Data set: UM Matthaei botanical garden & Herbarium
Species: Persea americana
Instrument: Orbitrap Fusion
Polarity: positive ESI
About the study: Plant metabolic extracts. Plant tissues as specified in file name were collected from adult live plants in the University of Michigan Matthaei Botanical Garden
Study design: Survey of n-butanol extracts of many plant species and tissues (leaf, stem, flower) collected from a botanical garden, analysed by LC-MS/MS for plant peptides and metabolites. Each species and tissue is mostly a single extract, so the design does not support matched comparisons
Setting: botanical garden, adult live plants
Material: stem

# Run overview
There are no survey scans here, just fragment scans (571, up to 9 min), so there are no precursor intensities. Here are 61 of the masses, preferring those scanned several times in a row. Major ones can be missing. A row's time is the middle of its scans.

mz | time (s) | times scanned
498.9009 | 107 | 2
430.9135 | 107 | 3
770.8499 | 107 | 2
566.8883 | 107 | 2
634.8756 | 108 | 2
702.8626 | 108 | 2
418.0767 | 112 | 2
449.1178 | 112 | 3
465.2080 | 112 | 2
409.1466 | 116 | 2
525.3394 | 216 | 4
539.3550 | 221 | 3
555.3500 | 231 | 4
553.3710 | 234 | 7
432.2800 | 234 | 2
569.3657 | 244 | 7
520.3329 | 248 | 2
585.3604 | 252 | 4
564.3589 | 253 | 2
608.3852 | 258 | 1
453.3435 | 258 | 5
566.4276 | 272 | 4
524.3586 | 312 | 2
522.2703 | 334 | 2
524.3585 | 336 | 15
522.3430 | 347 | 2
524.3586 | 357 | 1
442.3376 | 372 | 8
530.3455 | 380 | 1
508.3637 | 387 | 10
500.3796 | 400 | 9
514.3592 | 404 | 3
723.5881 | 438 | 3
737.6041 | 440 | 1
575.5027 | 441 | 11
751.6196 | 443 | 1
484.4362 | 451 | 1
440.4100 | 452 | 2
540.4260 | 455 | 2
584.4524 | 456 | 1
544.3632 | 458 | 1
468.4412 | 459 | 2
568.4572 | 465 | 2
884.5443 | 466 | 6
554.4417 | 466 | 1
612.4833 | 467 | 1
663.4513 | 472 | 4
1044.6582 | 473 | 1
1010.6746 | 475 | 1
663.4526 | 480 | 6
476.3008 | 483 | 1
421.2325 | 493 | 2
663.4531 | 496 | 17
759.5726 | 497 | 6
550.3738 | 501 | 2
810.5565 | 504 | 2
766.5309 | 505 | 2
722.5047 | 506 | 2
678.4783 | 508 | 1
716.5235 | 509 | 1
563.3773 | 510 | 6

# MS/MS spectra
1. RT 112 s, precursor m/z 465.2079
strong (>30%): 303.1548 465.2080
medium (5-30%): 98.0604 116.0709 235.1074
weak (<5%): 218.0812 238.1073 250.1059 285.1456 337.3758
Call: Tentatively COC1=C(NC(CCC(N)=O)COC2OC(CO)C(O)C(O)C2O)CC(O)(CO)CC1=O or a related isomer (C19H32N2O11, [M+H]+).
Peak formulas, by exact mass: m/z 465.2080 C19H33N2O11+ (precursor); m/z 303.1548 C13H23N2O6+ (loss of C6H10O5); m/z 285.1456 C13H21N2O5+ (loss of C6H12O6); m/z 235.1074 C12H15N2O3+; m/z 116.0709 C5H10NO2+; m/z 98.0604 C5H8NO+
Possible structures for C19H32N2O11 [M+H]+ (probability): 0.38 COC1=C(NC(CCC(N)=O)COC2OC(CO)C(O)C(O)C2O)CC(O)(CO)CC1=O; 0.18 COC1=C(NC(CCC(N)=O)COC2C(CO)OC(O)C(O)C2O)CC(O)(CO)CC1=O; 0.03 COC1=C(NC(CO)CCC(N)=O)CC(CO)(OC2C(CO)OC(O)C(O)C2O)CC1=O; 0.41 something else

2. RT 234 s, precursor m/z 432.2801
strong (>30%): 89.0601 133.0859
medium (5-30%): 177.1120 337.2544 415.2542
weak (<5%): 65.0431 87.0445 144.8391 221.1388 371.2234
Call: Likely Nonaethylene glycol, OCCOCCOCCOCCOCCOCCOCCOCCOCCO (C18H38O10, [M+NH4]+).
Peak formulas, by exact mass: m/z 415.2542 C18H39O10+ (loss of NH3); m/z 221.1388 C10H21O5+; m/z 177.1120 C8H17O4+; m/z 133.0859 C6H13O3+; m/z 89.0601 C4H9O2+
Possible structures for C18H38O10 [M+NH4]+ (probability): 0.88 Nonaethylene glycol, OCCOCCOCCOCCOCCOCCOCCOCCOCCO; 0.12 something else

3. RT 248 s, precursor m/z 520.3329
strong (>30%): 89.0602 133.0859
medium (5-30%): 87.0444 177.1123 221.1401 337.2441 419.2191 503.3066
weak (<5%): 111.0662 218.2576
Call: [M+NH4]+, C22H46O12, OCCOCCOCCOCCOCCOCCOCCOCCOCCOCCOCCO, undecaethylene glycol [level 2] A positional isomer or stereoisomer could give the same spectrum. (Organic oxygen compounds / Organooxygen compounds).
Peak formulas, by exact mass: m/z 503.3066 C22H47O12+ (loss of NH3); m/z 177.1123 C8H17O4+; m/z 133.0859 C6H13O3+; m/z 89.0602 C4H9O2+; m/z 87.0444 C4H7O2+

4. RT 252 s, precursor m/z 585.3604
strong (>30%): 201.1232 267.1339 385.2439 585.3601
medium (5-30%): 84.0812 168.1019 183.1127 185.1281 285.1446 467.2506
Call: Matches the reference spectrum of dehydroxynocardamine. Formula C27H48N6O8, ion [M+H]+, structure C1CC(=O)NCCCCCN(O)C(=O)CCC(=O)NCCCCCN(O)C(=O)CCC(=O)NCCCCCNC1=O. Isomers are not excluded. Class: Macrolactams.
Peak formulas, by exact mass: m/z 585.3601 C27H49N6O8+ (precursor); m/z 467.2506 C22H35N4O7+ (loss of C5H14N2O); m/z 385.2439 C18H33N4O5+; m/z 267.1339 C13H19N2O4+; m/z 201.1232 C9H17N2O3+; m/z 185.1281 C9H17N2O2+; m/z 183.1127 C9H15N2O2+; m/z 168.1019 C9H14NO2+; m/z 84.0812 C5H10N+

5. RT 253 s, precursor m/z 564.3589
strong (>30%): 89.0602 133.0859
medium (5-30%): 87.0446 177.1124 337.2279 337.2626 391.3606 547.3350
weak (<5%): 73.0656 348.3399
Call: Tentative: dodecaethylene glycol (C24H50O13, [M+NH4]+), C(COCCOCCOCCOCCOCCOCCOCCOCCO)OCCOCCOCCO, or a close isomer.
Peak formulas, by exact mass: m/z 547.3350 C24H51O13+ (loss of NH3); m/z 177.1124 C8H17O4+; m/z 133.0859 C6H13O3+; m/z 89.0602 C4H9O2+; m/z 87.0446 C4H7O2+; m/z 73.0656 C4H9O+

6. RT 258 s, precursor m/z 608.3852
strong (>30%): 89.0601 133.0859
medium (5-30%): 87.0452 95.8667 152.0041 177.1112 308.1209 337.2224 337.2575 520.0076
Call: Best structure, with high confidence: HO-PEG13-OH, OCCOCCOCCOCCOCCOCCOCCOCCOCCOCCOCCOCCOCCO (C26H54O14, [M+NH4]+). Likely class: Organooxygen compounds.
Peak formulas, by exact mass: m/z 337.2575 C17H37O6+; m/z 133.0859 C6H13O3+; m/z 89.0601 C4H9O2+
Possible structures for C26H54O14 [M+NH4]+ (probability): 0.94 HO-PEG13-OH, OCCOCCOCCOCCOCCOCCOCCOCCOCCOCCOCCOCCOCCO; 0.06 something else

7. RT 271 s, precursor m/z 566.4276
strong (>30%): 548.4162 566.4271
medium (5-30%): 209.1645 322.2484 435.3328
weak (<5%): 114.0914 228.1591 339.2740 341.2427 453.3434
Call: Tentatively O=C1CCCCCNC(=O)CCCCCNC(=O)CCCCCNC(=O)CCCCCNC(=O)CCCCCN1 (C30H55N5O5, [M+H]+). Likely class: Lactams.
Peak formulas, by exact mass: m/z 566.4271 C30H56N5O5+ (precursor); m/z 548.4162 C30H54N5O4+ (loss of H2O); m/z 453.3434 C24H45N4O4+ (loss of C6H11NO); m/z 435.3328 C24H43N4O3+ (loss of C6H13NO2); m/z 322.2484 C18H32N3O2+; m/z 228.1591 C12H22NO3+; m/z 209.1645 C12H21N2O+; m/z 114.0914 C6H12NO+
Possible structures for C30H55N5O5 [M+H]+ (probability): 0.64 O=C1CCCCCNC(=O)CCCCCNC(=O)CCCCCNC(=O)CCCCCNC(=O)CCCCCN1; 0.36 something else

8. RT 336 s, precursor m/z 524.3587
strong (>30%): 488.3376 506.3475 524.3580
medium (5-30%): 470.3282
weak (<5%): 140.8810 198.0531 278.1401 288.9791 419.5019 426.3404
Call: Likely formula C29H49NO7 ([M+H]+, ion C29H50NO7+).
Peak formulas, by exact mass: m/z 524.3580 C29H50NO7+ (precursor); m/z 506.3475 C29H48NO6+ (loss of H2O); m/z 488.3376 C29H46NO5+ (loss of 2 H2O); m/z 470.3282 C29H44NO4+ (loss of 3 H2O)
Possible structures for C29H49NO7 [M+H]+ (probability): 0.12 CC(CCCNC(CCC(=O)O)C(=O)O)C1CCC2C3C(O)CC4CC(O)CCC4(C)C3CC(O)C12C (in silico); 0.03 CC(=O)OCC(NCCCC(C)C1CCC2C3C(O)CC4CC(O)CCC4(C)C3CC(O)C12C)C(=O)O; 0.85 something else

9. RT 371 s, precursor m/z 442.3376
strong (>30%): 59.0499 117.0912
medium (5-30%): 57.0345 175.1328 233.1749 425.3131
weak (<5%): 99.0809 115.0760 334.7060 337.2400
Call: Likely PPG (7), CC(O)COC(C)COC(C)COC(C)COC(C)COC(C)COC(C)CO (C21H44O8, [M+NH4]+). Likely class: Organooxygen compounds.
Peak formulas, by exact mass: m/z 425.3131 C21H45O8+ (loss of NH3); m/z 233.1749 C12H25O4+; m/z 175.1328 C9H19O3+; m/z 117.0912 C6H13O2+; m/z 59.0499 C3H7O+; m/z 57.0345 C3H5O+
Possible structures for C21H44O8 [M+NH4]+ (probability): 0.86 PPG (7), CC(O)COC(C)COC(C)COC(C)COC(C)COC(C)COC(C)CO; 0.03 CC(O)COCC(C)OCC(C)OCC(C)OCC(C)OCC(C)OCC(C)O; 0.11 something else

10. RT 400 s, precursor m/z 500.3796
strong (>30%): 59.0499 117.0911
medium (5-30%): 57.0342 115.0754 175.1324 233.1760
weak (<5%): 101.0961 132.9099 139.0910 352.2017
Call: Likely PPG (8), CC(O)COC(C)COC(C)COC(C)COC(C)COC(C)COC(C)COC(C)CO (C24H50O9, [M+NH4]+). Likely class: Organooxygen compounds.
Peak formulas, by exact mass: m/z 233.1760 C12H25O4+; m/z 175.1324 C9H19O3+; m/z 117.0911 C6H13O2+; m/z 115.0754 C6H11O2+; m/z 101.0961 C6H13O+; m/z 59.0499 C3H7O+; m/z 57.0342 C3H5O+
Possible structures for C24H50O9 [M+NH4]+ (probability): 0.72 PPG (8), CC(O)COC(C)COC(C)COC(C)COC(C)COC(C)COC(C)COC(C)CO; 0.06 CC(O)COC(C)COC(C)COC(C)COCC(C)OCC(C)OCC(C)OCC(C)O; 0.22 something else

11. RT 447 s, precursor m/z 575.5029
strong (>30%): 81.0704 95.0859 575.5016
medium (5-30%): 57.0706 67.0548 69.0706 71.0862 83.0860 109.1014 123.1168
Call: Likely formula C37H68O5 ([M+H-H2O]+, ion C37H67O4+).
Peak formulas, by exact mass: m/z 575.5016 C37H67O4+ (precursor); m/z 123.1168 C9H15+; m/z 109.1014 C8H13+; m/z 95.0859 C7H11+; m/z 83.0860 C6H11+; m/z 81.0704 C6H9+; m/z 71.0862 C5H11+; m/z 69.0706 C5H9+; m/z 67.0548 C5H7+; m/z 57.0706 C4H9+

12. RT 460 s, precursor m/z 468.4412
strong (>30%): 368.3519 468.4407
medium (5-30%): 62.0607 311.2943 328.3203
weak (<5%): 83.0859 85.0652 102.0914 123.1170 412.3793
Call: Likely CCCCCCCCCCCCCCCCCC(=O)OCCN1C(C)(C)CC(O)CC1(C)C or a close isomer (C29H57NO3, [M+H]+). Likely class: Fatty Acyls.
Peak formulas, by exact mass: m/z 468.4407 C29H58NO3+ (precursor); m/z 368.3519 C23H46NO2+ (loss of C6H12O); m/z 328.3203 C20H42NO2+ (loss of C9H16O); m/z 311.2943 C20H39O2+ (loss of C9H19NO); m/z 123.1170 C9H15+; m/z 62.0607 C2H8NO+

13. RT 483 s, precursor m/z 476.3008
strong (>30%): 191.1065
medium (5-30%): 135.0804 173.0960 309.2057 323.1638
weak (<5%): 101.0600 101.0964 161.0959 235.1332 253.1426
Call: Likely CCCCOCCOCC(O)COc1ccc(C(C)(C)c2ccc(OCC3CO3)cc2)cc1 (C27H38O6, [M+NH4]+). Likely class: Benzene and substituted derivatives.
Peak formulas, by exact mass: m/z 309.2057 C18H29O4+ (loss of C9H13NO2); m/z 191.1065 C12H15O2+; m/z 173.0960 C12H13O+; m/z 135.0804 C9H11O+
Possible structures for C27H38O6 [M+NH4]+ (probability): 0.78 CCCCOCCOCC(O)COc1ccc(C(C)(C)c2ccc(OCC3CO3)cc2)cc1; 0.22 something else

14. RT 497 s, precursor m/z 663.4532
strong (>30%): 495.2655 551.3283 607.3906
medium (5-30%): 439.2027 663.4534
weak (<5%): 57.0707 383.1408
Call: Level 2: Tris(2,4-di-tert-butylphenyl)phosphate | C42H63O4P | [M+H]+ | CC(C)(C)c1ccc(OP(=O)(Oc2ccc(C(C)(C)C)cc2C(C)(C)C)Oc2ccc(C(C)(C)C)cc2C(C)(C)C)c(C(C)(C)C)c1 A positional isomer or stereoisomer could give the same spectrum. Compound class: Organic acids and derivatives / Organic phosphoric acids and derivatives.
Peak formulas, by exact mass: m/z 663.4534 C42H64O4P+ (precursor); m/z 607.3906 C38H56O4P+ (loss of C4H8); m/z 551.3283 C34H48O4P+ (loss of C8H16); m/z 495.2655 C30H40O4P+ (loss of C12H24); m/z 439.2027 C26H32O4P+; m/z 383.1408 C22H24O4P+

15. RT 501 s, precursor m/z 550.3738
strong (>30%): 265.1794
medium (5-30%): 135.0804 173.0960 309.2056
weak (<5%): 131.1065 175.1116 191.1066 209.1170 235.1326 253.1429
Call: Tentatively CCCCOCCOCC(O)COc1ccc(C(C)(C)c2ccc(OCC(O)COCCCC)cc2)cc1 (C31H48O7, [M+NH4]+).
Peak formulas, by exact mass: m/z 309.2056 C18H29O4+; m/z 265.1794 C16H25O3+; m/z 173.0960 C12H13O+; m/z 135.0804 C9H11O+
Possible structures for C31H48O7 [M+NH4]+ (probability): 0.65 CCCCOCCOCC(O)COc1ccc(C(C)(C)c2ccc(OCC(O)COCCCC)cc2)cc1; 0.03 CC(C)COCCOCC(O)COc1ccc(C(C)(C)c2ccc(OCC(O)COCC(C)C)cc2)cc1 (in silico); 0.32 something else

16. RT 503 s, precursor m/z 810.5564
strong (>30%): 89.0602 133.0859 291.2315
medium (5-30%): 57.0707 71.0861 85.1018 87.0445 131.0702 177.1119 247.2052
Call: Tentatively CCCCCCCCCc1ccc(OCCOCCOCCOCCOCCOCCOCCOCCOCCOCCOCCOCCOCCO)cc1 or a related isomer (C41H76O14, [M+NH4]+).
Peak formulas, by exact mass: m/z 291.2315 C19H31O2+; m/z 247.2052 C17H27O+; m/z 177.1119 C8H17O4+; m/z 133.0859 C6H13O3+; m/z 131.0702 C6H11O3+; m/z 89.0602 C4H9O2+; m/z 87.0445 C4H7O2+; m/z 85.1018 C6H13+; m/z 71.0861 C5H11+; m/z 57.0707 C4H9+
Possible structures for C41H76O14 [M+NH4]+ (probability): 0.23 CCCCCCCCCc1ccc(OCCOCCOCCOCCOCCOCCOCCOCCOCCOCCOCCOCCOCCO)cc1; 0.05 CCCCCCC(C)(C)c1ccc(OCCOCCOCCOCCOCCOCCOCCOCCOCCOCCOCCOCCOCCO)cc1; 0.05 CCC(C)CCC(CC)c1ccc(OCCOCCOCCOCCOCCOCCOCCOCCOCCOCCOCCOCCOCCO)cc1; 0.03 CCCCCC(C)(CC)c1ccc(OCCOCCOCCOCCOCCOCCOCCOCCOCCOCCOCCOCCOCCO)cc1; 0.64 something else

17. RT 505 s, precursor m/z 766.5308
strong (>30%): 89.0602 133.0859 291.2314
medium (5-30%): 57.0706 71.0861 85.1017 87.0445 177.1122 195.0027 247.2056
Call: Tentatively CCCCCCCCCc1ccc(OCCOCCOCCOCCOCCOCCOCCOCCOCCOCCOCCOCCO)cc1 or a related isomer (C39H72O13, [M+NH4]+).
Peak formulas, by exact mass: m/z 291.2314 C19H31O2+; m/z 247.2056 C17H27O+; m/z 177.1122 C8H17O4+; m/z 133.0859 C6H13O3+; m/z 89.0602 C4H9O2+; m/z 87.0445 C4H7O2+; m/z 85.1017 C6H13+; m/z 71.0861 C5H11+; m/z 57.0706 C4H9+
Possible structures for C39H72O13 [M+NH4]+ (probability): 0.33 CCCCCCCCCc1ccc(OCCOCCOCCOCCOCCOCCOCCOCCOCCOCCOCCOCCO)cc1; 0.04 CCCCCCC(C)(C)c1ccc(OCCOCCOCCOCCOCCOCCOCCOCCOCCOCCOCCOCCO)cc1; 0.63 something else

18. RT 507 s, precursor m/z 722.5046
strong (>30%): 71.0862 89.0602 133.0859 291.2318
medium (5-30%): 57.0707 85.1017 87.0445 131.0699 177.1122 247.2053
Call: Tentatively CCCCCCCCCc1ccc(OCCOCCOCCOCCOCCOCCOCCOCCOCCOCCOCCO)cc1 or a related isomer (C37H68O12, [M+NH4]+).
Peak formulas, by exact mass: m/z 291.2318 C19H31O2+; m/z 247.2053 C17H27O+; m/z 177.1122 C8H17O4+; m/z 133.0859 C6H13O3+; m/z 131.0699 C6H11O3+; m/z 89.0602 C4H9O2+; m/z 87.0445 C4H7O2+; m/z 85.1017 C6H13+; m/z 71.0862 C5H11+; m/z 57.0707 C4H9+
Possible structures for C37H68O12 [M+NH4]+ (probability): 0.37 CCCCCCCCCc1ccc(OCCOCCOCCOCCOCCOCCOCCOCCOCCOCCOCCO)cc1; 0.11 CCCCCCC(C)(C)c1ccc(OCCOCCOCCOCCOCCOCCOCCOCCOCCOCCOCCO)cc1; 0.06 CCC(C)CCC(CC)c1ccc(OCCOCCOCCOCCOCCOCCOCCOCCOCCOCCOCCO)cc1; 0.46 something else

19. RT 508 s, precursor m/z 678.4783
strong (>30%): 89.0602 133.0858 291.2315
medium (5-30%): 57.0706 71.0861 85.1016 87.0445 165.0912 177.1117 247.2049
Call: Tentatively CCCCCCCCCc1ccc(OCCOCCOCCOCCOCCOCCOCCOCCOCCOCCO)cc1 or a related isomer (C35H64O11, [M+NH4]+).
Peak formulas, by exact mass: m/z 291.2315 C19H31O2+; m/z 247.2049 C17H27O+; m/z 177.1117 C8H17O4+; m/z 165.0912 C10H13O2+; m/z 133.0858 C6H13O3+; m/z 89.0602 C4H9O2+; m/z 87.0445 C4H7O2+; m/z 85.1016 C6H13+; m/z 71.0861 C5H11+; m/z 57.0706 C4H9+
Possible structures for C35H64O11 [M+NH4]+ (probability): 0.18 CCCCCCCCCc1ccc(OCCOCCOCCOCCOCCOCCOCCOCCOCCOCCO)cc1; 0.14 CCCCCCC(C)(C)c1ccc(OCCOCCOCCOCCOCCOCCOCCOCCOCCOCCO)cc1; 0.06 CC(C)CC(C)CC(C)c1ccc(OCCOCCOCCOCCOCCOCCOCCOCCOCCOCCO)cc1; 0.62 something else

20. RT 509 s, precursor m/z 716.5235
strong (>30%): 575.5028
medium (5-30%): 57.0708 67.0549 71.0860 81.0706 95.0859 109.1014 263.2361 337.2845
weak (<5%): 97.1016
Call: [M+H]+ of PE 34:2, C39H74NO8P (rule-based lipid annotation).
Peak formulas, by exact mass: m/z 575.5028 C37H67O4+ (loss of C2H8NO4P); m/z 263.2361 C18H31O+; m/z 109.1014 C8H13+; m/z 97.1016 C7H13+; m/z 95.0859 C7H11+; m/z 81.0706 C6H9+; m/z 71.0860 C5H11+; m/z 67.0549 C5H7+; m/z 57.0708 C4H9+

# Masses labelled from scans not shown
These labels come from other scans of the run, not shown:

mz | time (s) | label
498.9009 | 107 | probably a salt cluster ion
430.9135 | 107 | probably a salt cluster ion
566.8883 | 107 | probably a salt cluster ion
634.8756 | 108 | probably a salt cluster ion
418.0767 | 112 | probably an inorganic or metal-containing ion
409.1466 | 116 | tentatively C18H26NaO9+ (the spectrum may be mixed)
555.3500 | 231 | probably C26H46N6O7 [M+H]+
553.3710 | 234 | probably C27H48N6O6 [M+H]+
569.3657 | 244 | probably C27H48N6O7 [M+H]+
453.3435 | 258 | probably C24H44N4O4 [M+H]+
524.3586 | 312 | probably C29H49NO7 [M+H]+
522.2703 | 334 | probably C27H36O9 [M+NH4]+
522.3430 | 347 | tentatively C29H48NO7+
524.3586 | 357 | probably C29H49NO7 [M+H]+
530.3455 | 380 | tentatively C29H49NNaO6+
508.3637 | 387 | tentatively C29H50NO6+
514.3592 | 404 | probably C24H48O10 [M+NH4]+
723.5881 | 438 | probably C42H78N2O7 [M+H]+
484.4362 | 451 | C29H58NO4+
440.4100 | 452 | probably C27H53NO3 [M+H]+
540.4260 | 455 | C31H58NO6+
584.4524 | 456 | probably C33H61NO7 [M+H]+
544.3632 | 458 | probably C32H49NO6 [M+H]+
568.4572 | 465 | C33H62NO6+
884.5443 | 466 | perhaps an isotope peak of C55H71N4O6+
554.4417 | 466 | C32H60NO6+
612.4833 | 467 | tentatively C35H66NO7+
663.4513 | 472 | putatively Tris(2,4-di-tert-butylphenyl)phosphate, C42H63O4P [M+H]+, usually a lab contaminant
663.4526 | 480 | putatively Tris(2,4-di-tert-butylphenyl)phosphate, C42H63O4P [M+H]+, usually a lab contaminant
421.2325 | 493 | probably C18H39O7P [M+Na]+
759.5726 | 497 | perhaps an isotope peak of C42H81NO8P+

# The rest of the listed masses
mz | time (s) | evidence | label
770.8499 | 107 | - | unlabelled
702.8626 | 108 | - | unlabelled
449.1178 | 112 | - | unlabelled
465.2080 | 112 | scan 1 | tentatively COC1=C(NC(CCC(N)=O)COC2OC(CO)C(O)C(O)C2O)CC(O)(CO)CC1=O or an isomer, C19H32N2O11 [M+H]+
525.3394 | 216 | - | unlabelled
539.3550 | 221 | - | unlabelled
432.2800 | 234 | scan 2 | likely Nonaethylene glycol, C18H38O10 [M+NH4]+, usually a lab contaminant
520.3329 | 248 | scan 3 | putatively undecaethylene glycol, C22H46O12 [M+NH4]+, usually a lab contaminant
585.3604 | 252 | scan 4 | putatively dehydroxynocardamine, C27H48N6O8 [M+H]+
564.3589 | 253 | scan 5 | tentatively dodecaethylene glycol or an isomer, C24H50O13 [M+NH4]+, usually a lab contaminant
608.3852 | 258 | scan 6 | HO-PEG13-OH, C26H54O14 [M+NH4]+, usually a lab contaminant
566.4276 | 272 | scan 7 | tentatively O=C1CCCCCNC(=O)CCCCCNC(=O)CCCCCNC(=O)CCCCCNC(=O)CCCCCN1, C30H55N5O5 [M+H]+, usually a lab contaminant
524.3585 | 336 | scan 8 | probably C29H49NO7 [M+H]+
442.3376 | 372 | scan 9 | likely PPG (7), C21H44O8 [M+NH4]+, usually a lab contaminant
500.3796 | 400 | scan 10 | likely PPG (8), C24H50O9 [M+NH4]+, usually a lab contaminant
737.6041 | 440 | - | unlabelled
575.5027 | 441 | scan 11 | probably C37H68O5 [M+H-H2O]+
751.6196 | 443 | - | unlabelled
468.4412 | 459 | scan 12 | likely CCCCCCCCCCCCCCCCCC(=O)OCCN1C(C)(C)CC(O)CC1(C)C or an isomer, C29H57NO3 [M+H]+, usually a lab contaminant
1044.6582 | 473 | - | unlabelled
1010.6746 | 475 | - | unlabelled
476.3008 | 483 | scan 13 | likely CCCCOCCOCC(O)COc1ccc(C(C)(C)c2ccc(OCC3CO3)cc2)cc1, C27H38O6 [M+NH4]+, usually a lab contaminant
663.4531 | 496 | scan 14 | putatively Tris(2,4-di-tert-butylphenyl)phosphate, C42H63O4P [M+H]+, usually a lab contaminant
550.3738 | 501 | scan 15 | tentatively CCCCOCCOCC(O)COc1ccc(C(C)(C)c2ccc(OCC(O)COCCCC)cc2)cc1, C31H48O7 [M+NH4]+, usually a lab contaminant
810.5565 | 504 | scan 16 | tentatively CCCCCCCCCc1ccc(OCCOCCOCCOCCOCCOCCOCCOCCOCCOCCOCCOCCOCCO)cc1 or an isomer, C41H76O14 [M+NH4]+, usually a lab contaminant
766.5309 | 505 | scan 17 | tentatively CCCCCCCCCc1ccc(OCCOCCOCCOCCOCCOCCOCCOCCOCCOCCOCCOCCO)cc1 or an isomer, C39H72O13 [M+NH4]+, usually a lab contaminant
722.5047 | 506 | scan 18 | tentatively CCCCCCCCCc1ccc(OCCOCCOCCOCCOCCOCCOCCOCCOCCOCCOCCO)cc1 or an isomer, C37H68O12 [M+NH4]+, usually a lab contaminant
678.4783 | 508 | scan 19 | tentatively CCCCCCCCCc1ccc(OCCOCCOCCOCCOCCOCCOCCOCCOCCOCCO)cc1 or an isomer, C35H64O11 [M+NH4]+, usually a lab contaminant
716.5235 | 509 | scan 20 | PE 34:2, C39H74NO8P [M+H]+
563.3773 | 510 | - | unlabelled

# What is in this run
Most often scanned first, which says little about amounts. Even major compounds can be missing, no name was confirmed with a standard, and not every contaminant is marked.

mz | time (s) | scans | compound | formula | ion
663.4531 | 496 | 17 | putatively Tris(2,4-di-tert-butylphenyl)phosphate, usually a lab contaminant | C42H63O4P | [M+H]+
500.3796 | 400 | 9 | likely PPG (8), usually a lab contaminant | C24H50O9 | [M+NH4]+
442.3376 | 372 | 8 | likely PPG (7), usually a lab contaminant | C21H44O8 | [M+NH4]+
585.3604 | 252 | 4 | putatively dehydroxynocardamine | C27H48N6O8 | [M+H]+
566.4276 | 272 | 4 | tentatively O=C1CCCCCNC(=O)CCCCCNC(=O)CCCCCNC(=O)CCCCCNC(=O)CCCCCN1, usually a lab contaminant | C30H55N5O5 | [M+H]+
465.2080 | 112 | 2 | tentatively COC1=C(NC(CCC(N)=O)COC2OC(CO)C(O)C(O)C2O)CC(O)(CO)CC1=O or an isomer | C19H32N2O11 | [M+H]+
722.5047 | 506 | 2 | tentatively CCCCCCCCCc1ccc(OCCOCCOCCOCCOCCOCCOCCOCCOCCOCCOCCO)cc1 or an isomer, usually a lab contaminant | C37H68O12 | [M+NH4]+
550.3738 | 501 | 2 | tentatively CCCCOCCOCC(O)COc1ccc(C(C)(C)c2ccc(OCC(O)COCCCC)cc2)cc1, usually a lab contaminant | C31H48O7 | [M+NH4]+
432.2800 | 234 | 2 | likely Nonaethylene glycol, usually a lab contaminant | C18H38O10 | [M+NH4]+
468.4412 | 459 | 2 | likely CCCCCCCCCCCCCCCCCC(=O)OCCN1C(C)(C)CC(O)CC1(C)C or an isomer, usually a lab contaminant | C29H57NO3 | [M+H]+
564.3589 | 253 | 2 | tentatively dodecaethylene glycol or an isomer, usually a lab contaminant | C24H50O13 | [M+NH4]+
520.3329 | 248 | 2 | putatively undecaethylene glycol, usually a lab contaminant | C22H46O12 | [M+NH4]+
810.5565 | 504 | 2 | tentatively CCCCCCCCCc1ccc(OCCOCCOCCOCCOCCOCCOCCOCCOCCOCCOCCOCCOCCO)cc1 or an isomer, usually a lab contaminant | C41H76O14 | [M+NH4]+
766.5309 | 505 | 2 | tentatively CCCCCCCCCc1ccc(OCCOCCOCCOCCOCCOCCOCCOCCOCCOCCOCCOCCO)cc1 or an isomer, usually a lab contaminant | C39H72O13 | [M+NH4]+
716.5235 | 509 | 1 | PE 34:2 | C39H74NO8P | [M+H]+
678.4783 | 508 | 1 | tentatively CCCCCCCCCc1ccc(OCCOCCOCCOCCOCCOCCOCCOCCOCCOCCO)cc1 or an isomer, usually a lab contaminant | C35H64O11 | [M+NH4]+
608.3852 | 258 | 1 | HO-PEG13-OH, usually a lab contaminant | C26H54O14 | [M+NH4]+
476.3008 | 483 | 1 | likely CCCCOCCOCC(O)COc1ccc(C(C)(C)c2ccc(OCC3CO3)cc2)cc1, usually a lab contaminant | C27H38O6 | [M+NH4]+